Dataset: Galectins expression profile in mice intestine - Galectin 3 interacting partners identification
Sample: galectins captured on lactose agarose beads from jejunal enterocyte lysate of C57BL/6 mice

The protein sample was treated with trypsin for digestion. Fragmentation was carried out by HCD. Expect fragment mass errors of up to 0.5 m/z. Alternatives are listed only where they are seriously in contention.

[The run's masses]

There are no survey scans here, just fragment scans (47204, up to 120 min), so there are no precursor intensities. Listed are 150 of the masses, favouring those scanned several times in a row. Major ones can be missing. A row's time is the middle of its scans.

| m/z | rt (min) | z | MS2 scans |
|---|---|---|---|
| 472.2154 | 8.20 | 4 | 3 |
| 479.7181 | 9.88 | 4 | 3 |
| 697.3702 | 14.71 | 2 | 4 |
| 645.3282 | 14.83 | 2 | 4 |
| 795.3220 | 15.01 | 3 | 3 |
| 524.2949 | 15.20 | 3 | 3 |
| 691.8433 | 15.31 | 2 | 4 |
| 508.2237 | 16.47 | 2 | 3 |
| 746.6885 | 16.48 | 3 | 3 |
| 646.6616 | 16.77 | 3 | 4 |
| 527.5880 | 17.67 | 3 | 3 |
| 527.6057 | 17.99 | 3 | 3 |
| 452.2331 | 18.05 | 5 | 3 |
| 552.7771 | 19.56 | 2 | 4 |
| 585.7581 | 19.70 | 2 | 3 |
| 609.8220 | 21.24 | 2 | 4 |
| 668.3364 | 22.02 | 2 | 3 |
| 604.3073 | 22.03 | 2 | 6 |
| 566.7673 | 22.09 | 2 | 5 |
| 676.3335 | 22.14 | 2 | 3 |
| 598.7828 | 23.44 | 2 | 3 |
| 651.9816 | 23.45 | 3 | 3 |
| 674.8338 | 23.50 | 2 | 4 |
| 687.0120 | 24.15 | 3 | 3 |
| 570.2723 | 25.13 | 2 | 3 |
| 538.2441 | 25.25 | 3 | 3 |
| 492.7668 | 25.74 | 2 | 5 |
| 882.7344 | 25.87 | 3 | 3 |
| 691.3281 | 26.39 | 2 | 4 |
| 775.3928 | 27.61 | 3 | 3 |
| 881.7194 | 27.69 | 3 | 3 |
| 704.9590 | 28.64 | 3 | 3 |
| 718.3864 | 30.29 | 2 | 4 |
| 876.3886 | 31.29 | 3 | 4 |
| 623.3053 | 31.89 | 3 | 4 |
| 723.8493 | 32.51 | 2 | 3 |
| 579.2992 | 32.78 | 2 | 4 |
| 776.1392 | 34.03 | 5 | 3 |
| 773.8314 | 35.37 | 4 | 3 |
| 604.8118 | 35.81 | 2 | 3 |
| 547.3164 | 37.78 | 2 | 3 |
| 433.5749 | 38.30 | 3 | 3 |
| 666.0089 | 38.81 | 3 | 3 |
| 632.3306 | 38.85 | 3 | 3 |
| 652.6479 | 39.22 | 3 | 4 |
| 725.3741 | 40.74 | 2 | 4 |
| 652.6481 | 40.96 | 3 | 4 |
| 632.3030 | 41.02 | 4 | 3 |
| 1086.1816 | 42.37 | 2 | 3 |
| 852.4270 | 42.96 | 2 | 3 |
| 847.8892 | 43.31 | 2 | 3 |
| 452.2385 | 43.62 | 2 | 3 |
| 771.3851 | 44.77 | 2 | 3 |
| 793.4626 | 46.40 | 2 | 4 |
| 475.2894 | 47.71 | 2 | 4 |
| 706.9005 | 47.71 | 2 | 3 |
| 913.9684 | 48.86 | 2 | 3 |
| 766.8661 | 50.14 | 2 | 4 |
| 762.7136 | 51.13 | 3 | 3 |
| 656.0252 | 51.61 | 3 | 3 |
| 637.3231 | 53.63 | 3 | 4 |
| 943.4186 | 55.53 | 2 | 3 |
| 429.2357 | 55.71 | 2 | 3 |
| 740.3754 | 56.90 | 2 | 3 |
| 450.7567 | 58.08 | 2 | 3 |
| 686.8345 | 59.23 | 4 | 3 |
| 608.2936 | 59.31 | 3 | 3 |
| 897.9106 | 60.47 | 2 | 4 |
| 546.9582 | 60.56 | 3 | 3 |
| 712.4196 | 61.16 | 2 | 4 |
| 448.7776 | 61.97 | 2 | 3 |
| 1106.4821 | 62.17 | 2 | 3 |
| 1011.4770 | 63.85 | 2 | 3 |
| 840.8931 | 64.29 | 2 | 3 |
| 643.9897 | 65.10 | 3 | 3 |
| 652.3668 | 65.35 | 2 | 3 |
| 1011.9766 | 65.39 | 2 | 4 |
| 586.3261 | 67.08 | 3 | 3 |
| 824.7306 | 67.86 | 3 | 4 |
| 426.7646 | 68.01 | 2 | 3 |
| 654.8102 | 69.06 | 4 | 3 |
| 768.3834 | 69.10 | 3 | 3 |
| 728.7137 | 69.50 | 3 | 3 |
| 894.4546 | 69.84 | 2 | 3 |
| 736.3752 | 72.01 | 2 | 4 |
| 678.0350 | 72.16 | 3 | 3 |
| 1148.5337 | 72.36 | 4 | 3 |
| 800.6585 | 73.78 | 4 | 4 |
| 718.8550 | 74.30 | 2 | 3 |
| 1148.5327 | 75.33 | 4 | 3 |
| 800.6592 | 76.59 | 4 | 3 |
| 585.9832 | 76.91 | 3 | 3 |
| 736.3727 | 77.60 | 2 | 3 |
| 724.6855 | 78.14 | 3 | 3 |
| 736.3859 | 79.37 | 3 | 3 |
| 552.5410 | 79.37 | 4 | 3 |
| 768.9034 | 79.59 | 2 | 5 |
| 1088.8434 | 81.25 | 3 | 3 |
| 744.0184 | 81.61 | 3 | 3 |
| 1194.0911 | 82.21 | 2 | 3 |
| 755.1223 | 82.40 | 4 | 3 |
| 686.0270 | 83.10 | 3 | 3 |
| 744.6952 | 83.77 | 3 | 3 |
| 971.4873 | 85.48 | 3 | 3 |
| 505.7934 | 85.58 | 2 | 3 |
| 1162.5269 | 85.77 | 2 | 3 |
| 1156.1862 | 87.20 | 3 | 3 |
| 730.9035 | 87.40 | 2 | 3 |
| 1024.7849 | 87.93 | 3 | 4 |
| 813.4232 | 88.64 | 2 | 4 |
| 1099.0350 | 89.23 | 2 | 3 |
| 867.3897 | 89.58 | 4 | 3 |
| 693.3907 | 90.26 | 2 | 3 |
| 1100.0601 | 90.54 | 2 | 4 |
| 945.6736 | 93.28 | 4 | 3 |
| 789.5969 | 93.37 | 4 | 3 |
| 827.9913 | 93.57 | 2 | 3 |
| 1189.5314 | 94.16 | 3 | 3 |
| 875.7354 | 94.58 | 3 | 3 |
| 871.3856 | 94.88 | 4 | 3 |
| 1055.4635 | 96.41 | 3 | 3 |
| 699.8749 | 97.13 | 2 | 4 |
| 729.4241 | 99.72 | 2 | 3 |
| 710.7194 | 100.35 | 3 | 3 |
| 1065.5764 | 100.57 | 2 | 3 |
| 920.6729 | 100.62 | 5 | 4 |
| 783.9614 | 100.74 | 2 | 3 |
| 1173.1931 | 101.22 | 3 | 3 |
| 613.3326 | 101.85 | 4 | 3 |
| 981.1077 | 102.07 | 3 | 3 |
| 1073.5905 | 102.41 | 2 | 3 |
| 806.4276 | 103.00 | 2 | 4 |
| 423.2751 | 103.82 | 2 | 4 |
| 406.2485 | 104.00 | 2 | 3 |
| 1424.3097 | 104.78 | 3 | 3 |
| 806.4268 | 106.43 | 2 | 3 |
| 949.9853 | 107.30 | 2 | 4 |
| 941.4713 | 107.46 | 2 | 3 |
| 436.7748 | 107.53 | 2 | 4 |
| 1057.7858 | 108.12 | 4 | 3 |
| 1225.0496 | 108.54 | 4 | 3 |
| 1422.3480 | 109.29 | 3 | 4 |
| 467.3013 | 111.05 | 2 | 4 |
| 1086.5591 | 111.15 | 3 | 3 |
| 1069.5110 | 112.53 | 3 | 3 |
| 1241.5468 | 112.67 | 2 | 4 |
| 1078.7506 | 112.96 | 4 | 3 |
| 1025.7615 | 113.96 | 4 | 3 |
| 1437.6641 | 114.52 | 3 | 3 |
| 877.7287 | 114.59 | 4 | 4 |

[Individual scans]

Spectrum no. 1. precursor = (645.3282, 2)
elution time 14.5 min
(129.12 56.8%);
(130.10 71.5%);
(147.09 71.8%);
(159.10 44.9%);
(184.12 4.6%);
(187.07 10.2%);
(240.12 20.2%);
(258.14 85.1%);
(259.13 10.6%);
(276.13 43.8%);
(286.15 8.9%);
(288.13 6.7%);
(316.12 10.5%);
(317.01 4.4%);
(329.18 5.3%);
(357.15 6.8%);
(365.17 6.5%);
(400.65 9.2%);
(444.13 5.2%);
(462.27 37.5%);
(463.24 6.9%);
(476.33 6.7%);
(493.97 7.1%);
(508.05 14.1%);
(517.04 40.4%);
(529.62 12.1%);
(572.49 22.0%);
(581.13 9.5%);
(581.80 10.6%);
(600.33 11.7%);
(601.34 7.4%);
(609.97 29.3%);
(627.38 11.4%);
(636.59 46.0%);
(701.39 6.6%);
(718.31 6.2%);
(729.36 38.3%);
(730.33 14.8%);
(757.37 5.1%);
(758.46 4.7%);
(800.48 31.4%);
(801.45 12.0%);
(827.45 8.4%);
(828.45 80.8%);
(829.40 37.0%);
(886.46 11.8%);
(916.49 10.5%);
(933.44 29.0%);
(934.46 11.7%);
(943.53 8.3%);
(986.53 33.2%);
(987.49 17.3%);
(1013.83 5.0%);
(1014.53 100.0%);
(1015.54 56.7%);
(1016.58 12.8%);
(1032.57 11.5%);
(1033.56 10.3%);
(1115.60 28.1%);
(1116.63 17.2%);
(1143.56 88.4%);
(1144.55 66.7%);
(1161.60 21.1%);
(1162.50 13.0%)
Peaks accounted for: 147.09 [y1] | 276.13 [y2] | 462.27 [y3] | 933.44 [y7] | 1032.57 [y8] | 517.04 [y8²⁺] | 1161.60 [y9] | 609.97 [y10²⁺] | 129.12 [b2] | 258.14 [b3] | 357.15 [b4] | 444.13 [b5] | 600.33 [b6] | 729.36 [b7] | 365.17 [b7²⁺] | 828.45 [b8] | 1014.53 [b9] | 1143.56 [b10] | 130.10 [y1-NH3] | 916.49 [y7-NH3] | 240.12 [b3-H2O] | 329.18 [a4] | 701.39 [a7] | 1115.60 [a10] | 508.05 [b9²⁺ or y8-H2O²⁺] | 572.49 [b10²⁺ or y9-H2O²⁺] | 636.59 [precursor-H2O²⁺] | 159.10 [immonium W] | 463.24 [y3 iso1] | 730.33 [b7 iso1] | 829.40 [b8 iso1] | 934.46 [y7 iso1] | 1015.54 [b9 iso1] | 1144.55 [b10 iso1] | 1162.50 [y9 iso1]
Likeliest peptide: AGEVSREVWEK - very high

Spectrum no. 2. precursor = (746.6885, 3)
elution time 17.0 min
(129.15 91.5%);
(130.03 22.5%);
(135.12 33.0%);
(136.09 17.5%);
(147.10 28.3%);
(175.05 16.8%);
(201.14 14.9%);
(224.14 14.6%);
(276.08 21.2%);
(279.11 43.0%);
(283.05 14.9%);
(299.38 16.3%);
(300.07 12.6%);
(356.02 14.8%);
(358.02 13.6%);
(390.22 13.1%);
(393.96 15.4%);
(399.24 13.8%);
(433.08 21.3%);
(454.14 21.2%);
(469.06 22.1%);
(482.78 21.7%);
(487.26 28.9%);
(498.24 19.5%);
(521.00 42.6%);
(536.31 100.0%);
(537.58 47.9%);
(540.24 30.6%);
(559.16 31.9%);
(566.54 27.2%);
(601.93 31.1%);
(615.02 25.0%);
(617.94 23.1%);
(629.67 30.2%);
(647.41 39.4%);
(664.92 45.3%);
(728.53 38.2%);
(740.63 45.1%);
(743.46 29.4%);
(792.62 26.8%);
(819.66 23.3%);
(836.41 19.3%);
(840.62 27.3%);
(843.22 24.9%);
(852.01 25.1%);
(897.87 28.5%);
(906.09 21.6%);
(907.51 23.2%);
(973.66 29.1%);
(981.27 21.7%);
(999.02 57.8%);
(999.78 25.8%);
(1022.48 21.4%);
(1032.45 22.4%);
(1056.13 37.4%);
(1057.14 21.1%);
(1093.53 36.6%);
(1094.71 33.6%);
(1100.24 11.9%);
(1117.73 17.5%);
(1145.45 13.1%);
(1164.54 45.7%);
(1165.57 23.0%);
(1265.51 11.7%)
Peaks accounted for: 147.10 [y1] | 276.08 [y2] | 536.31 [y4] | 907.51 [y7] | 1022.48 [y8] | 1093.53 [y9] | 1164.54 [y10] | 1265.51 [y11] | 840.62 [y14²⁺] | 906.09 [y15²⁺] | 647.41 [y16³⁺] | 999.02 [y17²⁺] | 559.16 [b5] | 487.26 [b8²⁺] | 537.58 [b9²⁺] | 1145.45 [b10] | 852.01 [b15²⁺] | 129.15 [y1-H2O] | 224.14 [b2-H2O] | 740.63 [precursor-H2O³⁺] | 136.09 [immonium Y] | 1165.57 [y10 iso1]
Likeliest peptide: KLGEMWNNTAADDKQPYEK - very high

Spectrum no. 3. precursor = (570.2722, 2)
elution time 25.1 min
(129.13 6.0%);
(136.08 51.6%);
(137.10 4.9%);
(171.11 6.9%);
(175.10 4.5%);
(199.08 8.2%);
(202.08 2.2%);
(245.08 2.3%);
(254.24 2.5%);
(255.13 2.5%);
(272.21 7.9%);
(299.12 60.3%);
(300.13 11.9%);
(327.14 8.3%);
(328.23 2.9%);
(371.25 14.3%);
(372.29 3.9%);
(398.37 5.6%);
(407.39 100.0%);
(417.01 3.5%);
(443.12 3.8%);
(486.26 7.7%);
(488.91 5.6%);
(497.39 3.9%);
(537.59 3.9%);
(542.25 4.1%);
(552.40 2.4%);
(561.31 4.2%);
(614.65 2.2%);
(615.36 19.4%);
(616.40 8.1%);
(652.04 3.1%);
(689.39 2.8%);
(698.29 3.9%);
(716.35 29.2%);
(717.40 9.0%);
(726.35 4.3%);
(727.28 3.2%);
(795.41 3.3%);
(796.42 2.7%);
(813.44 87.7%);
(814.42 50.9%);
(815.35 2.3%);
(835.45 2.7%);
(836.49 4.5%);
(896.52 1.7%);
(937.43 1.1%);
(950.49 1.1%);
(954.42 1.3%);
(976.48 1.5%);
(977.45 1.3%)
Peaks accounted for: 175.10 [y1] | 272.21 [y2] | 371.25 [y3] | 486.26 [y4] | 615.36 [y5] | 716.35 [y6] | 813.44 [y7] | 407.39 [y7²⁺] | 976.48 [y8] | 488.91 [y8²⁺] | 327.14 [b2] | 254.24 [y2-H2O] | 255.13 [y2-NH3] | 698.29 [y6-H2O] | 795.41 [y7-H2O] | 299.12 [a2] | 561.31 [precursor-H2O²⁺] | 372.29 [y3 iso1] | 616.40 [y5 iso1] | 717.40 [y6 iso1] | 814.42 [y7 iso1]
Likeliest peptide: YYPTEDVPR - very high

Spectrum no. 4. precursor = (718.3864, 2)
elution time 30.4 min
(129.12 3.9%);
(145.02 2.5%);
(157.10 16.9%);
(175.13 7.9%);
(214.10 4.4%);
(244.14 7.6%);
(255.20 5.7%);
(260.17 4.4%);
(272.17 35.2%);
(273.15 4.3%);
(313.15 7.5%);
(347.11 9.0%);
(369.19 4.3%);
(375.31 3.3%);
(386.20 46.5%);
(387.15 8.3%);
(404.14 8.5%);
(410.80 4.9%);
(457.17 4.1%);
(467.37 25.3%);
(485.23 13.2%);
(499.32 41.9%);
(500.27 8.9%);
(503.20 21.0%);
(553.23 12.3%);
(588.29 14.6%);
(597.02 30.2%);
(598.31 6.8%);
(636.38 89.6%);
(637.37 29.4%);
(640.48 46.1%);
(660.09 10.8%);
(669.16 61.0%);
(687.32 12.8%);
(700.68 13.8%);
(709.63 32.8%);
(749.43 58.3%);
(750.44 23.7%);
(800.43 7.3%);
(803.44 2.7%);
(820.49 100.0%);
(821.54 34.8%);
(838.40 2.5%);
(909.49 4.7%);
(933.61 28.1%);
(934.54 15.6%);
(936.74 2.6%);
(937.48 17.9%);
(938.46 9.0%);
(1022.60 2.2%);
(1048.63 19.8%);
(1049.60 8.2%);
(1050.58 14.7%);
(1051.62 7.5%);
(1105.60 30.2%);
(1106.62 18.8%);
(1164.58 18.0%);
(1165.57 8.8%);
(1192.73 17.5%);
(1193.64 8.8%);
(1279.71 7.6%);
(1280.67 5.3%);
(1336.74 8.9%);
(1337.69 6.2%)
Peaks accounted for: 175.13 [y1] | 272.17 [y2] | 386.20 [y3] | 499.32 [y4] | 636.38 [y5] | 749.43 [y6] | 820.49 [y7] | 410.80 [y7²⁺] | 933.61 [y8] | 467.37 [y8²⁺] | 1048.63 [y9] | 1105.60 [y10] | 553.23 [y10²⁺] | 1192.73 [y11] | 597.02 [y11²⁺] | 1279.71 [y12] | 640.48 [y12²⁺] | 1336.74 [y13] | 669.16 [y13²⁺] | 157.10 [b2] | 244.14 [b3] | 503.20 [b6] | 687.32 [b8] | 800.43 [b9] | 937.48 [b10] | 1050.58 [b11] | 1164.58 [b12] | 255.20 [y2-NH3] | 369.19 [y3-NH3] | 803.44 [y7-NH3] | 660.09 [y13-H2O²⁺] | 313.15 [b4-H2O] | 485.23 [b6-H2O] | 598.31 [b7-H2O] | 129.12 [a2] | 909.49 [a10] | 1022.60 [a11] | 709.63 [precursor-H2O²⁺] | 387.15 [y3 iso1] | 500.27 [y4 iso1] | 637.37 [y5 iso1] | 750.44 [y6 iso1] | 821.54 [y7 iso1] | 934.54 [y8 iso1] | 938.46 [b10 iso1] | 1049.60 [y9 iso1] | 1051.62 [b11 iso1] | 1106.62 [y10 iso1] | 1165.57 [b12 iso1] | 1193.64 [y11 iso1] | 1280.67 [y12 iso1] | 1337.69 [y13 iso1]
Likeliest peptide: VGSSGDIALHLNPR - very high

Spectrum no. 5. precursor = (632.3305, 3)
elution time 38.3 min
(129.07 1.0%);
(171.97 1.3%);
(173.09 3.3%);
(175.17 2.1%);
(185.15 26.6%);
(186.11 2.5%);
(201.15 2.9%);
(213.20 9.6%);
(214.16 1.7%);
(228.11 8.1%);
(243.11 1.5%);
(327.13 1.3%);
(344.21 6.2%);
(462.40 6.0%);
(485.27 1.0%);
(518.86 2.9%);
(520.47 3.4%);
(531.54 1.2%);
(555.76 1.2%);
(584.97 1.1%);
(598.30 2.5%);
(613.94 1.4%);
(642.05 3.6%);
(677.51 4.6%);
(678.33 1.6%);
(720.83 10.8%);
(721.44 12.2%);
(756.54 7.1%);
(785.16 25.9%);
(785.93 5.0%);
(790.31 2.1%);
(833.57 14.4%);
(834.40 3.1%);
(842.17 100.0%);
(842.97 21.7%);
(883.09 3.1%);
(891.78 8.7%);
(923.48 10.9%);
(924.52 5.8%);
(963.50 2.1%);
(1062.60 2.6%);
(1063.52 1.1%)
Peaks accounted for: 175.17 [y1] | 485.27 [y3] | 598.30 [y4] | 520.47 [y8²⁺] | 642.05 [y10²⁺] | 677.51 [y11²⁺] | 720.83 [y12²⁺] | 756.54 [y13²⁺] | 785.16 [y14²⁺] | 842.17 [y15²⁺] | 891.78 [y16²⁺] | 213.20 [b2] | 228.11 [b5²⁺] | 185.15 [a2]
Likeliest peptide: LVNGASANEGRVEIFYR - very high

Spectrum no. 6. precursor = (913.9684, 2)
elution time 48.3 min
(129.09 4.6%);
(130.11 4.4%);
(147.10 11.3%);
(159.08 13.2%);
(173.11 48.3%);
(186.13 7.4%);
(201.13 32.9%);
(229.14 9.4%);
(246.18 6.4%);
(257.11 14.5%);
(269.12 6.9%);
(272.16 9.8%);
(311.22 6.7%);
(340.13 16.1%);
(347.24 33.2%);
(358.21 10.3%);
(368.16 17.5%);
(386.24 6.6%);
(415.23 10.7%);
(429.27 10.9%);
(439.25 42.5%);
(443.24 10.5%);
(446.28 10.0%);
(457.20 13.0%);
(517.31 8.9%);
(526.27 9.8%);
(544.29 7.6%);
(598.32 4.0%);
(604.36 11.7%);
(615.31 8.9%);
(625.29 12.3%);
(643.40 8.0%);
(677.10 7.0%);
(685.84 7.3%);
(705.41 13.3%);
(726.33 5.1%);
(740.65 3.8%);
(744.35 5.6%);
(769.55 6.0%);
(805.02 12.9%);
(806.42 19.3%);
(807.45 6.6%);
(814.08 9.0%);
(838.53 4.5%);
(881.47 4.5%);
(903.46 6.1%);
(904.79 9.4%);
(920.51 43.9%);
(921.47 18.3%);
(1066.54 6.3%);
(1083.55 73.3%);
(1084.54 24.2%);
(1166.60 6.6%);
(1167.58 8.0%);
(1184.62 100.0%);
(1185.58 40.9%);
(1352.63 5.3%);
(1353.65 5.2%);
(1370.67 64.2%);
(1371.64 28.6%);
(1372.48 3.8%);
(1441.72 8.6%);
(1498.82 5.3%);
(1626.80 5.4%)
Peaks accounted for: 147.10 [y1] | 246.18 [y2] | 347.24 [y3] | 446.28 [y4] | 517.31 [y5] | 604.36 [y6] | 705.41 [y7] | 806.42 [y8] | 920.51 [y9] | 1083.55 [y10] | 1184.62 [y11] | 1370.67 [y12] | 685.84 [y12²⁺] | 1441.72 [y13] | 1498.82 [y14] | 1626.80 [y16] | 814.08 [y16²⁺] | 201.13 [b2] | 272.16 [b3] | 386.24 [b5] | 457.20 [b6] | 643.40 [b7] | 744.35 [b8] | 129.09 [y1-H2O] | 229.14 [y2-NH3] | 903.46 [y9-NH3] | 1066.54 [y10-NH3] | 1166.60 [y11-H2O] | 1167.58 [y11-NH3] | 1352.63 [y12-H2O] | 769.55 [y15-H2O²⁺] | 805.02 [y16-H2O²⁺] | 311.22 [b4-H2O] | 368.16 [b5-H2O] | 439.25 [b6-H2O] | 625.29 [b7-H2O] | 726.33 [b8-H2O] | 173.11 [a2] | 358.21 [a5] | 615.31 [a7] | 429.27 [a6 or y4-NH3] | 904.79 [precursor-H2O²⁺] | 159.08 [immonium W] | 807.45 [y8 iso1] | 921.47 [y9 iso1] | 1084.54 [y10 iso1] | 1185.58 [y11 iso1] | 1371.64 [y12 iso1]
Likeliest peptide: TVAGGAWTYNTTSAVTVK - very high

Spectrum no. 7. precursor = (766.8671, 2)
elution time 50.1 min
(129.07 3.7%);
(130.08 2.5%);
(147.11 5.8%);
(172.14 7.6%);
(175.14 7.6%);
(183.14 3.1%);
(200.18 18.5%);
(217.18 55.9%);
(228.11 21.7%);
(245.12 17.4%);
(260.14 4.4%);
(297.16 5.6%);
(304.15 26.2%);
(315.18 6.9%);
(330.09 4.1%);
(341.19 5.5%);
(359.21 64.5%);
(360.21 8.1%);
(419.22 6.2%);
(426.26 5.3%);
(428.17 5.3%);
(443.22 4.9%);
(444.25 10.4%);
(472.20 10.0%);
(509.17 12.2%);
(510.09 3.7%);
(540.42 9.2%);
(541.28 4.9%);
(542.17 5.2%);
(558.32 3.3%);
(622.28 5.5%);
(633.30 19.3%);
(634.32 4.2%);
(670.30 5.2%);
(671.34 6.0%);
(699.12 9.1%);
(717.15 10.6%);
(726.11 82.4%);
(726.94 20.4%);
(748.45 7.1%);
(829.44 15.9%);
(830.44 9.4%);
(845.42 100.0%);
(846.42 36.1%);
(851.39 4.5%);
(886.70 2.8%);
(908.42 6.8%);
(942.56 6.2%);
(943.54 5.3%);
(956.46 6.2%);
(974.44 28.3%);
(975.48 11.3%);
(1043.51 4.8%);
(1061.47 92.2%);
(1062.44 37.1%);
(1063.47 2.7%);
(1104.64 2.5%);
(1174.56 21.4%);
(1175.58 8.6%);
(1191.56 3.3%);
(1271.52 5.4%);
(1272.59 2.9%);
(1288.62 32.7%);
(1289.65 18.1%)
Peaks accounted for: 175.14 [y1] | 304.15 [y2] | 419.22 [y3] | 633.30 [y5] | 748.45 [y6] | 845.42 [y7] | 974.44 [y8] | 1061.47 [y9] | 1174.56 [y10] | 1288.62 [y11] | 245.12 [b2] | 359.21 [b3] | 472.20 [b4] | 956.46 [y8-H2O] | 1043.51 [y9-H2O] | 1271.52 [y11-NH3] | 228.11 [b2-NH3] | 341.19 [b3-H2O] | 542.17 [b5-NH3] | 670.30 [b6-H2O] | 671.34 [b6-NH3] | 217.18 [a2] | 444.25 [a4] | 360.21 [b3 iso1] | 634.32 [y5 iso1] | 846.42 [y7 iso1] | 975.48 [y8 iso1] | 1062.44 [y9 iso1] | 1175.58 [y10 iso1] | 1272.59 [y11-NH3 iso1] | 1289.65 [y11 iso1]
Likeliest peptide: MINLSEPDTIDER - very high

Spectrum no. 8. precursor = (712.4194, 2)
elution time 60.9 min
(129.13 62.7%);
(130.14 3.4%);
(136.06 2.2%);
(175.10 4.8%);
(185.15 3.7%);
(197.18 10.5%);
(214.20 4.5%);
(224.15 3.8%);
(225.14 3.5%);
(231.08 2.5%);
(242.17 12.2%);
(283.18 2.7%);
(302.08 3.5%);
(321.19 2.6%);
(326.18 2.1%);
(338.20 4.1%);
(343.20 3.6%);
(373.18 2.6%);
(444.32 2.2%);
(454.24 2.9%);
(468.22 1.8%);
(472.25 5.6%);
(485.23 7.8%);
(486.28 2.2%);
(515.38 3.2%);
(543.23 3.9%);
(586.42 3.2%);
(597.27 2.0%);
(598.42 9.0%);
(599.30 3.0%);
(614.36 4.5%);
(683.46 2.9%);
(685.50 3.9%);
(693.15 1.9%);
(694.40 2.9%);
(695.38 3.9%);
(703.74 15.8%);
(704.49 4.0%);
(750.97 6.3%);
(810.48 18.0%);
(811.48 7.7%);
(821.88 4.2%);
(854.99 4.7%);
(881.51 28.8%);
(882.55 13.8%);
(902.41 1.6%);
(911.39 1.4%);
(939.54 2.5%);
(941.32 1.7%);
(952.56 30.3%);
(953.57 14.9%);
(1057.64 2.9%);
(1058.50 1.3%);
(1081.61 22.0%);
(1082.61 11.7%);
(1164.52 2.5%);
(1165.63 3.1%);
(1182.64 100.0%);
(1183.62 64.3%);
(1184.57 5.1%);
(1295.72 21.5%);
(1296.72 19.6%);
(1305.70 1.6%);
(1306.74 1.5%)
Peaks accounted for: 175.10 [y1] | 338.20 [y2] | 485.23 [y3] | 598.42 [y4] | 810.48 [y6] | 881.51 [y7] | 952.56 [y8] | 1081.61 [y9] | 1182.64 [y10] | 1295.72 [y11] | 242.17 [b2] | 343.20 [b3] | 472.25 [b4] | 543.23 [b5] | 614.36 [b6] | 939.54 [b9] | 321.19 [y2-NH3] | 468.22 [y3-NH3] | 694.40 [y5-NH3] | 1165.63 [y10-NH3] | 224.15 [b2-H2O] | 326.18 [b3-NH3] | 454.24 [b4-H2O] | 597.27 [b6-NH3] | 695.38 [b7-H2O] | 214.20 [a2] | 444.32 [a4] | 515.38 [a5] | 586.42 [a6] | 685.50 [a7] | 703.74 [precursor-H2O²⁺] | 136.06 [immonium Y] | 486.28 [y3 iso1] | 599.30 [y4 iso1] | 811.48 [y6 iso1] | 882.55 [y7 iso1] | 953.57 [y8 iso1] | 1082.61 [y9 iso1] | 1183.62 [y10 iso1] | 1296.72 [y11 iso1]
Likeliest peptide: KITEAAVLLFYR - very high

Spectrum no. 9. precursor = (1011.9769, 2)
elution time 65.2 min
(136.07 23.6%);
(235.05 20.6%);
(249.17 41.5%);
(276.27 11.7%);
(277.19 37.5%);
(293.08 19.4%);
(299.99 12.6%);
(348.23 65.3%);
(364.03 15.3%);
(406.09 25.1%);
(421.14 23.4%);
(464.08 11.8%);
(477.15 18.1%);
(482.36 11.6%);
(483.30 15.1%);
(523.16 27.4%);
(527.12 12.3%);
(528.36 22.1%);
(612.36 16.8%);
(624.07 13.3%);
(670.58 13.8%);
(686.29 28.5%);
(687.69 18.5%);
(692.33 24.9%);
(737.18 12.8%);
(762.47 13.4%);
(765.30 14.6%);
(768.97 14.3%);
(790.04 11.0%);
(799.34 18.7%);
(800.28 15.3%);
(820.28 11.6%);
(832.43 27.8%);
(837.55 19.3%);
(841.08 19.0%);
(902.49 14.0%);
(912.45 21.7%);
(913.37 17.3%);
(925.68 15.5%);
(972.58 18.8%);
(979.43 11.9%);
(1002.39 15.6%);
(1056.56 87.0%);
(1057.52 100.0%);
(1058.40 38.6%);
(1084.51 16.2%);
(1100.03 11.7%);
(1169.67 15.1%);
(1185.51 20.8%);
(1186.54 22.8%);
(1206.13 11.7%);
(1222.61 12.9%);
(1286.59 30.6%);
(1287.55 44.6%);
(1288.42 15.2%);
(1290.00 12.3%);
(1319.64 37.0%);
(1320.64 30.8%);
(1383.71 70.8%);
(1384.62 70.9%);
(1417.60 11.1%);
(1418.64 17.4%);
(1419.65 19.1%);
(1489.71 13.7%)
Peaks accounted for: 523.16 [y4] | 686.29 [y5] | 799.34 [y6] | 912.45 [y7] | 1084.51 [y9] | 1286.59 [y11] | 1383.71 [y12] | 692.33 [y12²⁺] | 277.19 [b2] | 348.23 [b3] | 1319.64 [b12-H2O] | 249.17 [a2] | 483.30 [a4] | 612.36 [a5] | 136.07 [immonium Y] | 1320.64 [b12-H2O iso1] | 1384.62 [y12 iso1]
Likeliest peptide: LYAYEPSDTALLYDNM(ox)K - very high

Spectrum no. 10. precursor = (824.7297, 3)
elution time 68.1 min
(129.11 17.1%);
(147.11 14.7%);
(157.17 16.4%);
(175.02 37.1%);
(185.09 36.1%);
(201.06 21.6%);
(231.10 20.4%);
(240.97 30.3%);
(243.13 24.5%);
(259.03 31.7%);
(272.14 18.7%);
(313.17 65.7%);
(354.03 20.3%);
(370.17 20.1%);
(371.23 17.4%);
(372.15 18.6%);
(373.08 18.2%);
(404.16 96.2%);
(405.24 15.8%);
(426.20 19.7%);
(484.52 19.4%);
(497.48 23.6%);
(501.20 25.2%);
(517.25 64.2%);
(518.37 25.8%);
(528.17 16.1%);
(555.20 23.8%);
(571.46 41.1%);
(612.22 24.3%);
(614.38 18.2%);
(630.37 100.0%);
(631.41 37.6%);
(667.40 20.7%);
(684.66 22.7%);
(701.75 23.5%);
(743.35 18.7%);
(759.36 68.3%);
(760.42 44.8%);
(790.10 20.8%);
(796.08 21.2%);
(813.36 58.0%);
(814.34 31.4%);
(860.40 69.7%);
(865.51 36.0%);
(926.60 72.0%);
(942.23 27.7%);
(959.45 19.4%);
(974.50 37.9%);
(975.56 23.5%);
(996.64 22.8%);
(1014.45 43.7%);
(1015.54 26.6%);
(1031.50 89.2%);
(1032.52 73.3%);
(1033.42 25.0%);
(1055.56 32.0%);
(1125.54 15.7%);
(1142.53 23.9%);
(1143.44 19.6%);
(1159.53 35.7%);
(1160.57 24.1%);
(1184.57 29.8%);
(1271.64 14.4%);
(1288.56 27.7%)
Peaks accounted for: 175.02 [y1] | 404.16 [y3] | 517.25 [y4] | 259.03 [y4²⁺] | 630.37 [y5] | 759.36 [y6] | 860.40 [y7] | 974.50 [y8] | 1031.50 [y9] | 1159.53 [y10] | 1288.56 [y11] | 959.45 [y16²⁺] | 185.09 [b2] | 313.17 [b3] | 426.20 [b4] | 555.20 [b5] | 813.36 [b7] | 926.60 [b8] | 1055.56 [b9] | 1184.57 [b10] | 272.14 [y2-H2O] | 1014.45 [y9-NH3] | 1142.53 [y10-NH3] | 667.40 [b6-NH3] | 405.24 [y3 iso1] | 518.37 [y4 iso1] | 631.41 [y5 iso1] | 814.34 [b7 iso1] | 975.56 [y8 iso1] | 1015.54 [y9-NH3 iso1] | 1032.52 [y9 iso1] | 1143.44 [y10-NH3 iso1] | 1160.57 [y10 iso1]
Likeliest peptide: IAQLEEELEEEQGNTELINDR - very high

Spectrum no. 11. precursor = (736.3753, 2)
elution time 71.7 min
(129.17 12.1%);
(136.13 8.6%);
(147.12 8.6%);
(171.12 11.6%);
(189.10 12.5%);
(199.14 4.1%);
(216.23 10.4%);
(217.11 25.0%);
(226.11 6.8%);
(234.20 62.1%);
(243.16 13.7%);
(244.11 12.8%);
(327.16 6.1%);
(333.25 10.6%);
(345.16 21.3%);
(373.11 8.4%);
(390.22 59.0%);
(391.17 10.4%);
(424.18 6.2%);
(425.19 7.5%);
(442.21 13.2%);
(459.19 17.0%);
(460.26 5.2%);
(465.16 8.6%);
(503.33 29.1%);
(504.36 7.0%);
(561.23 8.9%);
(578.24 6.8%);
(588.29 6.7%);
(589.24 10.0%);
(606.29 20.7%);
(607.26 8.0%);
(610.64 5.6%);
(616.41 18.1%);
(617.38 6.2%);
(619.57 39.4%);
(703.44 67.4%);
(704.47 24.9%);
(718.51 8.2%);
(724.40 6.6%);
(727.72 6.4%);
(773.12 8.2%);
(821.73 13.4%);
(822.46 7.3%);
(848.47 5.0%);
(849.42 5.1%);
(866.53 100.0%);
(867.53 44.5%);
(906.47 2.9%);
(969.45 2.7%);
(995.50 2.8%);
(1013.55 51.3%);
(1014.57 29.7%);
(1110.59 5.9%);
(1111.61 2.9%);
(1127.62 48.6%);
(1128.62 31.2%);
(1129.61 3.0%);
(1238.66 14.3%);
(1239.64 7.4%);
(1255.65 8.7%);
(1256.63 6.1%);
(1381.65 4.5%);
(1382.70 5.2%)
Peaks accounted for: 147.12 [y1] | 234.20 [y2] | 333.25 [y3] | 390.22 [y4] | 503.33 [y5] | 616.41 [y6] | 703.44 [y7] | 866.53 [y8] | 1013.55 [y9] | 1127.62 [y10] | 1255.65 [y11] | 217.11 [b2] | 345.16 [b3] | 459.19 [b4] | 606.29 [b5] | 969.45 [b8] | 1238.66 [b11] | 129.17 [y1-H2O] | 216.23 [y2-H2O] | 848.47 [y8-H2O] | 849.42 [y8-NH3] | 995.50 [y9-H2O] | 1110.59 [y10-NH3] | 619.57 [y11-H2O²⁺] | 199.14 [b2-H2O] | 327.16 [b3-H2O] | 442.21 [b4-NH3] | 588.29 [b5-H2O] | 589.24 [b5-NH3] | 189.10 [a2] | 578.24 [a5] | 136.13 [immonium Y] | 391.17 [y4 iso1] | 460.26 [b4 iso1] | 504.36 [y5 iso1] | 607.26 [b5 iso1] | 617.38 [y6 iso1] | 704.47 [y7 iso1] | 867.53 [y8 iso1] | 1014.57 [y9 iso1] | 1128.62 [y10 iso1] | 1239.64 [b11 iso1] | 1256.63 [y11 iso1]
Likeliest peptide: TDQNFYSLLGVSK - very high

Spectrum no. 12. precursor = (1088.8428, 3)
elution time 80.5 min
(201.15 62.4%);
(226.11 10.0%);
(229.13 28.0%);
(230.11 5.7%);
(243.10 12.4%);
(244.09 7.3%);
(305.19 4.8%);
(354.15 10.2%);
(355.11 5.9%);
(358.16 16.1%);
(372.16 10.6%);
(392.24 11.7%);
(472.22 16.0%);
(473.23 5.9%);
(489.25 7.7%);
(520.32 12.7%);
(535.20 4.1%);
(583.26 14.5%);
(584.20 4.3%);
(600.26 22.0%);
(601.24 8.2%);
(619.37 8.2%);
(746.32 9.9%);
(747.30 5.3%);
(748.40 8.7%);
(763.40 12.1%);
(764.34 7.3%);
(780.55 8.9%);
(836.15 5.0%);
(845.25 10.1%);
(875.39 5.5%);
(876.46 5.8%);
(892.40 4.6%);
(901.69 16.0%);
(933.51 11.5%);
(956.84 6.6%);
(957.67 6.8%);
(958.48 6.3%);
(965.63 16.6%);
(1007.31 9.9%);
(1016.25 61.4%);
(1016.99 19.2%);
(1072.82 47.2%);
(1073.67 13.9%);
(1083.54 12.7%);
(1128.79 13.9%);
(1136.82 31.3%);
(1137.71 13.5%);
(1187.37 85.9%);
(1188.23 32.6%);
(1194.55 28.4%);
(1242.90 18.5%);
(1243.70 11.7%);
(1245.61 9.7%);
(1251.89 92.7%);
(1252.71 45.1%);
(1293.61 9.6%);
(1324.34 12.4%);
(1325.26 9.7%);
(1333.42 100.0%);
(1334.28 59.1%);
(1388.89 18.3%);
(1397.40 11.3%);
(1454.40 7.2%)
Peaks accounted for: 305.19 [y3] | 392.24 [y4] | 520.32 [y5] | 619.37 [y6] | 748.40 [y7] | 876.46 [y8] | 933.51 [y9] | 1194.55 [y12] | 1293.61 [y13] | 780.55 [y15²⁺] | 845.25 [y16²⁺] | 901.69 [y17²⁺] | 965.63 [y18²⁺] | 1016.25 [y19²⁺] | 1072.82 [y20²⁺] | 1136.82 [y21²⁺] | 1187.37 [y22²⁺] | 1251.89 [y23²⁺] | 1333.42 [y24²⁺] | 1397.40 [y25²⁺] | 1454.40 [y26²⁺] | 229.13 [b2] | 358.16 [b3] | 472.22 [b4] | 600.26 [b5] | 763.40 [b6] | 892.40 [b7] | 583.26 [b5-NH3] | 746.32 [b6-NH3] | 875.39 [b7-NH3] | 201.15 [a2] | 473.23 [b4 iso1] | 584.20 [b5-NH3 iso1] | 601.24 [b5 iso1] | 747.30 [b6-NH3 iso1] | 764.34 [b6 iso1]
Likeliest peptide: DIENQYETQITQIEHEVSSSGQEVQSSAK - very high

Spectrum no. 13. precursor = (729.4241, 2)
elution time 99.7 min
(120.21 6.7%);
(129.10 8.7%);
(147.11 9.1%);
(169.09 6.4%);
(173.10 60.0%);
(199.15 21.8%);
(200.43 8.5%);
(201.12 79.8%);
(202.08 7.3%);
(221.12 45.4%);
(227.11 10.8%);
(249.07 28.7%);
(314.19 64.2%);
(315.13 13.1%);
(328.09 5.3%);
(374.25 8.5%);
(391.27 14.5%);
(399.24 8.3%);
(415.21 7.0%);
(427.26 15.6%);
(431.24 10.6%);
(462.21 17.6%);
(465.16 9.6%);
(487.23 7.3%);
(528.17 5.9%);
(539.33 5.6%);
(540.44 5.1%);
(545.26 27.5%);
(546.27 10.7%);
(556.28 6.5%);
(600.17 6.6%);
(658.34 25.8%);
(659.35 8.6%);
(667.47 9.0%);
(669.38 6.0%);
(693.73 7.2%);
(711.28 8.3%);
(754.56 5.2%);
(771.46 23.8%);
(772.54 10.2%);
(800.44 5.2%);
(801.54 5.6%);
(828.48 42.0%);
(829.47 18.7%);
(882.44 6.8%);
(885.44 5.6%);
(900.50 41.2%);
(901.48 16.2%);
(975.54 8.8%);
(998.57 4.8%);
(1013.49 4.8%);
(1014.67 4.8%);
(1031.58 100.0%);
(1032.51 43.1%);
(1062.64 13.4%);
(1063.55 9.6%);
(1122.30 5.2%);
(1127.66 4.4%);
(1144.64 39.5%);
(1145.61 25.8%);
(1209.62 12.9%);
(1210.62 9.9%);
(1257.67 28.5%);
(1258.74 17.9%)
Peaks accounted for: 147.11 [y1] | 431.24 [y4] | 545.26 [y5] | 658.34 [y6] | 771.46 [y7] | 900.50 [y8] | 1031.58 [y9] | 1144.64 [y10] | 1257.67 [y11] | 201.12 [b2] | 314.19 [b3] | 427.26 [b4] | 800.44 [b7] | 129.10 [y1-H2O] | 528.17 [y5-NH3] | 754.56 [y7-NH3] | 882.44 [y8-H2O] | 1013.49 [y9-H2O] | 1127.66 [y10-NH3] | 669.38 [b6-H2O] | 173.10 [a2] | 399.24 [a4] | 885.44 [a8] | 546.27 [y5 iso1] | 659.35 [y6 iso1] | 772.54 [y7 iso1] | 901.48 [y8 iso1] | 1032.51 [y9 iso1] | 1145.61 [y10 iso1] | 1258.74 [y11 iso1]
Likeliest peptide: TVLIMELINNVAK - very high

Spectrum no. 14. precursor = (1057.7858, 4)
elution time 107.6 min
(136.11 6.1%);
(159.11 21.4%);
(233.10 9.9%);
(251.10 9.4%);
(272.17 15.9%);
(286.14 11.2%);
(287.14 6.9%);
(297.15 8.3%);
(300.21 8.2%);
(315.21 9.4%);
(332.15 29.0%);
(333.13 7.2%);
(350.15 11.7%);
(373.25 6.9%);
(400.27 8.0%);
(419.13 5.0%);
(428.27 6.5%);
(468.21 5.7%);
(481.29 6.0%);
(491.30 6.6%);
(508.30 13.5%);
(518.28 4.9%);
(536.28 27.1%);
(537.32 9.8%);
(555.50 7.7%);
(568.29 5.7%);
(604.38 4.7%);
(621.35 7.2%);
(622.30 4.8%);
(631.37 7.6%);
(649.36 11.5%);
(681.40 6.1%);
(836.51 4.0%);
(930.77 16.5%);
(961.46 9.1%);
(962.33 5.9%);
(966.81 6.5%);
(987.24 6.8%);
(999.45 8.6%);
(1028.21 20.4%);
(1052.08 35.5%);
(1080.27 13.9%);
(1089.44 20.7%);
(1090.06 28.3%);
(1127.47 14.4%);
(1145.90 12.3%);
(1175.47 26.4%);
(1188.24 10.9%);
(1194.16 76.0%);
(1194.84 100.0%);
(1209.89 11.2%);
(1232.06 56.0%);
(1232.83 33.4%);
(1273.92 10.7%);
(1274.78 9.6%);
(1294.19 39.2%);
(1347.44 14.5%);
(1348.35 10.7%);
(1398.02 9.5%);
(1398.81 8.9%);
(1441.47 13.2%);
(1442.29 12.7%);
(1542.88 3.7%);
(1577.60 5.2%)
Peaks accounted for: 836.51 [y7] | 555.50 [y10²⁺] | 930.77 [y16²⁺] | 987.24 [y17²⁺] | 1080.27 [y18²⁺] | 1145.90 [y19²⁺] | 1209.89 [y20²⁺] | 1273.92 [y21²⁺] | 1347.44 [y22²⁺] | 1398.02 [y23²⁺] | 1441.47 [y24²⁺] | 1028.21 [y26³⁺] | 1089.44 [y28³⁺] | 1194.16 [y32³⁺] | 1232.06 [y33³⁺] | 251.10 [b2] | 350.15 [b3] | 536.28 [b4] | 649.36 [b5] | 286.14 [y2-NH3] | 233.10 [b2-H2O] | 332.15 [b3-H2O] | 518.28 [b4-H2O] | 631.37 [b5-H2O] | 508.30 [a4] | 621.35 [a5] | 159.11 [immonium W] | 537.32 [b4 iso1]
Likeliest peptide: YSVWIGGSILASLSTFQQMWISKQEYDESGPSIVHRK - high

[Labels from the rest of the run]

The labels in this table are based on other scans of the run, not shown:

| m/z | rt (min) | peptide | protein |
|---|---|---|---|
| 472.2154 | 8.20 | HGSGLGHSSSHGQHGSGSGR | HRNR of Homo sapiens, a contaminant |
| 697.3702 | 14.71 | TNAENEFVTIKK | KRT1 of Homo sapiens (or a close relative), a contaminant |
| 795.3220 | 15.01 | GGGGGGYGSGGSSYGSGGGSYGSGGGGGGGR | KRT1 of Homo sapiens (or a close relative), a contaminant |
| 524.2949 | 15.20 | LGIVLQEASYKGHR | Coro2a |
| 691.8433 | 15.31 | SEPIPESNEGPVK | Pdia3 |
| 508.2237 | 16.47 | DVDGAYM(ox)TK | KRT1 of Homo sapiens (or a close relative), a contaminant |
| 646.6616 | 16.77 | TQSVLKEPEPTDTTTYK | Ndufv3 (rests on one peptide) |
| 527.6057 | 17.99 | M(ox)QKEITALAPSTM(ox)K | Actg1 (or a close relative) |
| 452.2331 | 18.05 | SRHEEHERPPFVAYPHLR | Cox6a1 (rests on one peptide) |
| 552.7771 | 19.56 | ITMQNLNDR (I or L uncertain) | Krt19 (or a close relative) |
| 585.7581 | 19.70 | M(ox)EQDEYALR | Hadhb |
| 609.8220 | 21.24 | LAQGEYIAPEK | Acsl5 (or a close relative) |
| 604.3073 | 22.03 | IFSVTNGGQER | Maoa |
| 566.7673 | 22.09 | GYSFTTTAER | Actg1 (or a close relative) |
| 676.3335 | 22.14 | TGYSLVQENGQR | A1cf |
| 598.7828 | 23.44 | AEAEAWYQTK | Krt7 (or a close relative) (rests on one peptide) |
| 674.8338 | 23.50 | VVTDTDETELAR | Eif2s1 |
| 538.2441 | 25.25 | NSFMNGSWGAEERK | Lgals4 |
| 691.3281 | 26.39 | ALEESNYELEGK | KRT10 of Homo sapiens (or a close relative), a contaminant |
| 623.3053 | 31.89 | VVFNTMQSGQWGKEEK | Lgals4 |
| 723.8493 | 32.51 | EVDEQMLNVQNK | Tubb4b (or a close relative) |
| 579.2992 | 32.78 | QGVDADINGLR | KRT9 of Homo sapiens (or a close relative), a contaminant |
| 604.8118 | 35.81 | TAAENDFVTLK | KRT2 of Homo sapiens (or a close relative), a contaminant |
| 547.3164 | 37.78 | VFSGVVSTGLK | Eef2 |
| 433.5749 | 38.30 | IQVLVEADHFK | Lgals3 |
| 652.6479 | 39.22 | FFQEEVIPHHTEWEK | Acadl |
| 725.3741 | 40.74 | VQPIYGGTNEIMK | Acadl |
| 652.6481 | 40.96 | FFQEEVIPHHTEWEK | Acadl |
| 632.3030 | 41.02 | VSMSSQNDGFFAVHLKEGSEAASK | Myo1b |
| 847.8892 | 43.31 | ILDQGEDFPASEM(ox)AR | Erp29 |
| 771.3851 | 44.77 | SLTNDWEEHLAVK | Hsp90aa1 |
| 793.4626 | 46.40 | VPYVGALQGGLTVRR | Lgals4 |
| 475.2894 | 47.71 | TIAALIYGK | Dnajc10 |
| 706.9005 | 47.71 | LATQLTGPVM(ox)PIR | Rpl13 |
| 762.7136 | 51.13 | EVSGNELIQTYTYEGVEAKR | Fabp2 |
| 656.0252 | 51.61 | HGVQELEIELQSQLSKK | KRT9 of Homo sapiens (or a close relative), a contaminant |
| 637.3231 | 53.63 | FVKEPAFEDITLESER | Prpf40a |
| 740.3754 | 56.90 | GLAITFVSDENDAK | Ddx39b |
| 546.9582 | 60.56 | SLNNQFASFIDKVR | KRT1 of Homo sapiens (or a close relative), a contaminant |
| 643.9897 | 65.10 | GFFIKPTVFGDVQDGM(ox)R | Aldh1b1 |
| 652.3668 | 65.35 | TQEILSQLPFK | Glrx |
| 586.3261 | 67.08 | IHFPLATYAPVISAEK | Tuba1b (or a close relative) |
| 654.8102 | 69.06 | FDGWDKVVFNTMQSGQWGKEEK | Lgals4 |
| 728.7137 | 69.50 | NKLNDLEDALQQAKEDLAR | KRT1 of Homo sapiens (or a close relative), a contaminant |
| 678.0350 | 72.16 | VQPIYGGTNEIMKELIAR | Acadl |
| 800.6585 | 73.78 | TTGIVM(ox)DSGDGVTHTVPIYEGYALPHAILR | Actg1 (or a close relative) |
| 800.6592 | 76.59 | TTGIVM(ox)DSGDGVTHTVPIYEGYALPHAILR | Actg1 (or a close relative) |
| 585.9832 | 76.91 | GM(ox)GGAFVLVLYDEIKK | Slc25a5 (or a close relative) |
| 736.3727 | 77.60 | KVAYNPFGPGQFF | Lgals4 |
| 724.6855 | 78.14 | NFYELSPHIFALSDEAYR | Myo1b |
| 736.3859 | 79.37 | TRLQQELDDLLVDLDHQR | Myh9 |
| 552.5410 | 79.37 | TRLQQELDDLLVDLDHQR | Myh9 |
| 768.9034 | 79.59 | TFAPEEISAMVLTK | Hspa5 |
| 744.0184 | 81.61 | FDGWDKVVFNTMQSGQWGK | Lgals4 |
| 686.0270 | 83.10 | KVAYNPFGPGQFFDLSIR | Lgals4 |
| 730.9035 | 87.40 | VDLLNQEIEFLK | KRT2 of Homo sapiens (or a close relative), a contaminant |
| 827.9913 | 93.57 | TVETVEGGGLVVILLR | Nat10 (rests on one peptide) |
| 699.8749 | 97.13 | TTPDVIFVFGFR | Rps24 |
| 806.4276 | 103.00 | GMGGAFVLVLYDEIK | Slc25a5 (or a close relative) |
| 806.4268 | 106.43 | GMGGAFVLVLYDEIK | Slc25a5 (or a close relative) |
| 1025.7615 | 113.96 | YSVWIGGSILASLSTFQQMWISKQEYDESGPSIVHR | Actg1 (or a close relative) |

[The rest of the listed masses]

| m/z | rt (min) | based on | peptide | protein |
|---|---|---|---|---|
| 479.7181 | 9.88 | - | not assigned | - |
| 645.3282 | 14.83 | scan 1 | AGEVSREVWEK | Acadl |
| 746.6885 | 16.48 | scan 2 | KLGEMWNNTAADDKQPYEK | Hmgb1 |
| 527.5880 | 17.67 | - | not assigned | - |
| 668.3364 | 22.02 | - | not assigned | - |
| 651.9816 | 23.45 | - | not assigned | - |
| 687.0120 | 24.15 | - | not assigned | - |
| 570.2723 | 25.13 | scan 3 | YYPTEDVPR | Rpl6 |
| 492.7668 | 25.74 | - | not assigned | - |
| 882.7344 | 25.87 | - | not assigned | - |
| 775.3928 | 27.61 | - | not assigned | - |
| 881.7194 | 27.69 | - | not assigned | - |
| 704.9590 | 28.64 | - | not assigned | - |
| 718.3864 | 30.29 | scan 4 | VGSSGDIALHLNPR | Lgals4 |
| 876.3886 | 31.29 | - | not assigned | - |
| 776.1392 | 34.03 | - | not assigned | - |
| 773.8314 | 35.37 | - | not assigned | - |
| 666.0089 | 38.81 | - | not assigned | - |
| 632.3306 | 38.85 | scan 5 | LVNGASANEGRVEIFYR | Lgals3bp |
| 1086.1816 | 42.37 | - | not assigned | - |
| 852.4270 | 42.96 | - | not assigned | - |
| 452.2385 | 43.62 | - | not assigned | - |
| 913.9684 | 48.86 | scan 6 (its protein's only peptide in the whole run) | TVAGGAWTYNTTSAVTVK | Rpl37a (rests on one peptide) |
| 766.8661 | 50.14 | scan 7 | MINLSEPDTIDER | Pls1 |
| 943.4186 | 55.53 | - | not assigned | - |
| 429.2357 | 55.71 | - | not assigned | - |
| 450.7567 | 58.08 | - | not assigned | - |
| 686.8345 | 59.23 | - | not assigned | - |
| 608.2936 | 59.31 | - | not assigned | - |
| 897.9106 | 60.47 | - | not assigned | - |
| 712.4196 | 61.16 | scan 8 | KITEAAVLLFYR | Itln1 |
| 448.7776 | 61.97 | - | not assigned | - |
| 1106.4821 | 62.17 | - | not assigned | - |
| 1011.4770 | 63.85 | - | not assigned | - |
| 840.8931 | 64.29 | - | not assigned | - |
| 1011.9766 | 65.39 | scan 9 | LYAYEPSDTALLYDNM(ox)K | Agr2 |
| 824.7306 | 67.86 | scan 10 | IAQLEEELEEEQGNTELINDR | Myh9 |
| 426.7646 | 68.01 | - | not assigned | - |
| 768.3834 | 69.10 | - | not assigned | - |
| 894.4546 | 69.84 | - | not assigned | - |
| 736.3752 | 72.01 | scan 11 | TDQNFYSLLGVSK | Dnajc10 |
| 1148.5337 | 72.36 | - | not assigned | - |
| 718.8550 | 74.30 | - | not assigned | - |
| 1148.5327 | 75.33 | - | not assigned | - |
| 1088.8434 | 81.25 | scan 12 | DIENQYETQITQIEHEVSSSGQEVQSSAK | KRT9 of Homo sapiens (or a close relative), a contaminant |
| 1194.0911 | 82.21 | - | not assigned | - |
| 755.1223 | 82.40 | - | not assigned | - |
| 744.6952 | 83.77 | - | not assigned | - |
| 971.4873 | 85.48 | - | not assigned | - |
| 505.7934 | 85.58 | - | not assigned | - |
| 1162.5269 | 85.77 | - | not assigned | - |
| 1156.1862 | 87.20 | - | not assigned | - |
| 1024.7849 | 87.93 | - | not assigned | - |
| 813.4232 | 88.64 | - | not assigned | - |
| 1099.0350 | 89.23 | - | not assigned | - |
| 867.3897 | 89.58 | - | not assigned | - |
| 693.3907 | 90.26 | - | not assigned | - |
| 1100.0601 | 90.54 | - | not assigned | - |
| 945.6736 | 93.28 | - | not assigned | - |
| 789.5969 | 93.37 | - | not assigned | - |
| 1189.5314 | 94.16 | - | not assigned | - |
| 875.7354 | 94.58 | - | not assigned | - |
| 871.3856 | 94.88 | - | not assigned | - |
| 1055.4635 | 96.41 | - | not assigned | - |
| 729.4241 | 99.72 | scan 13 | TVLIMELINNVAK | Atp5f1b |
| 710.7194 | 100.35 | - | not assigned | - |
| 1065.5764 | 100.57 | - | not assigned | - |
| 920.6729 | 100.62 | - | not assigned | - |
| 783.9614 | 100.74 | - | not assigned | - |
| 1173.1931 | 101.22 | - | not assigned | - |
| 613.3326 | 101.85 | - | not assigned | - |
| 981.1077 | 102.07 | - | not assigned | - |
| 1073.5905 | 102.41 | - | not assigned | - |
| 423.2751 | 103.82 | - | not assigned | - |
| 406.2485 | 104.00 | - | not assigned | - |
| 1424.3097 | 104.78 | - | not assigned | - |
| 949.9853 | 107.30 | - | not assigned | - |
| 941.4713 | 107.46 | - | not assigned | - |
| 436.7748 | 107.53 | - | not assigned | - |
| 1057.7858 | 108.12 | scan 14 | YSVWIGGSILASLSTFQQMWISKQEYDESGPSIVHRK | Actg1 (or a close relative) |
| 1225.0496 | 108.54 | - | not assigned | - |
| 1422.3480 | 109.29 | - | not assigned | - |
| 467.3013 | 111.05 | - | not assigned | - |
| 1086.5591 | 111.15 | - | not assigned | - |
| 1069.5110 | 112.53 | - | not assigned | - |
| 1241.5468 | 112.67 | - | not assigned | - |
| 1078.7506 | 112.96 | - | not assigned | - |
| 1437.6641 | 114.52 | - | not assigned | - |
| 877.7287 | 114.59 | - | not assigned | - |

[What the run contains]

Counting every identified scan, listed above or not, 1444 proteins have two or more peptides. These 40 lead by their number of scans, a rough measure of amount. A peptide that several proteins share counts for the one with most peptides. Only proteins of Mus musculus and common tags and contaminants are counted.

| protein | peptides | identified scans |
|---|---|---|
| Actin, cytoplasmic 2 (Actg1, P63260) | 44 | 950 |
| Galectin-4 (Lgals4, Q8K419) | 41 | 396 |
| Keratin, type I cytoskeletal 9 (KRT9, P35527, Homo sapiens), a common contaminant | 67 | 354 |
| Myosin-9 (Myh9, Q8VDD5) | 53 | 342 |
| Keratin, type II cytoskeletal 1 (KRT1, P04264, Homo sapiens), a common contaminant | 60 | 317 |
| Long-chain specific acyl-CoA dehydrogenase, mitochondrial (Acadl, P51174) | 27 | 193 |
| Keratin, type I cytoskeletal 10 (KRT10, P13645, Homo sapiens), a common contaminant | 44 | 167 |
| Myosin light polypeptide 6 (Myl6, Q60605) | 13 | 118 |
| Keratin, type II cytoskeletal 2 epidermal (KRT2, P35908, Homo sapiens), a common contaminant | 44 | 113 |
| Aconitate hydratase, mitochondrial (Aco2, Q99KI0) | 44 | 107 |
| Villin-1 (Vil1, Q62468) | 46 | 106 |
| Coronin-2A (Coro2a, Q8C0P5) | 26 | 105 |
| Unconventional myosin-Ib (Myo1b, P46735) | 23 | 105 |
| ATP-dependent RNA helicase A (Dhx9, O70133) | 49 | 96 |
| DnaJ homolog subfamily C member 10 (Dnajc10, Q9DC23) | 34 | 78 |
| Heat shock cognate 71 kDa protein (Hspa8, P63017) | 30 | 77 |
| Large ribosomal subunit protein uL14 (Rpl23, P62830) | 9 | 75 |
| Endoplasmic reticulum chaperone BiP (Hspa5, P20029) | 35 | 74 |
| Myosin regulatory light chain 12B (Myl12b, Q3THE2) | 4 | 71 |
| Glyceraldehyde-3-phosphate dehydrogenase (Gapdh, P16858) | 20 | 66 |
| Unconventional myosin-VIIb (Myo7b, Q99MZ6) | 55 | 65 |
| Galectin-3 (Lgals3, P16110) | 11 | 58 |
| Unconventional myosin-Ia (Myo1a, O88329) | 42 | 57 |
| Keratin, type II cytoskeletal 5 (KRT5, P13647, Homo sapiens), a common contaminant | 28 | 57 |
| Pyruvate kinase PKM (Pkm, P52480) | 31 | 56 |
| ADP/ATP translocase 2 (Slc25a5, P51881) | 23 | 54 |
| Actin, cytoplasmic 1 (Actb, P60710) | 2 | 54 |
| Peroxisomal multifunctional enzyme type 2 (Hsd17b4, P51660) | 30 | 53 |
| ATP synthase F(1) complex catalytic subunit beta, mitochondrial (Atp5f1b, P56480) | 23 | 52 |
| E3 ubiquitin-protein ligase TRIM31 (Trim31, Q8R0K2) | 30 | 51 |
| Galectin-2 (Lgals2, Q9CQW5) | 16 | 51 |
| Bifunctional epoxide hydrolase 2 (Ephx2, P34914) | 21 | 50 |
| 2-oxoglutarate dehydrogenase complex component E1 (Ogdh, Q60597) | 31 | 49 |
| Keratin, type I cytoskeletal 14 (KRT14, P02533, Homo sapiens), a common contaminant | 25 | 48 |
| Carbamoyl-phosphate synthase [ammonia], mitochondrial (Cps1, Q8C196) | 37 | 47 |
| Peroxisomal bifunctional enzyme (Ehhadh, Q9DBM2) | 32 | 47 |
| Protein disulfide-isomerase A3 (Pdia3, P27773) | 26 | 47 |
| Creatine kinase U-type, mitochondrial (Ckmt1, P30275) | 23 | 47 |
| Tubulin beta-4B chain (Tubb4b, P68372) | 17 | 47 |
| Stress-70 protein, mitochondrial (Hspa9, P38647) | 32 | 46 |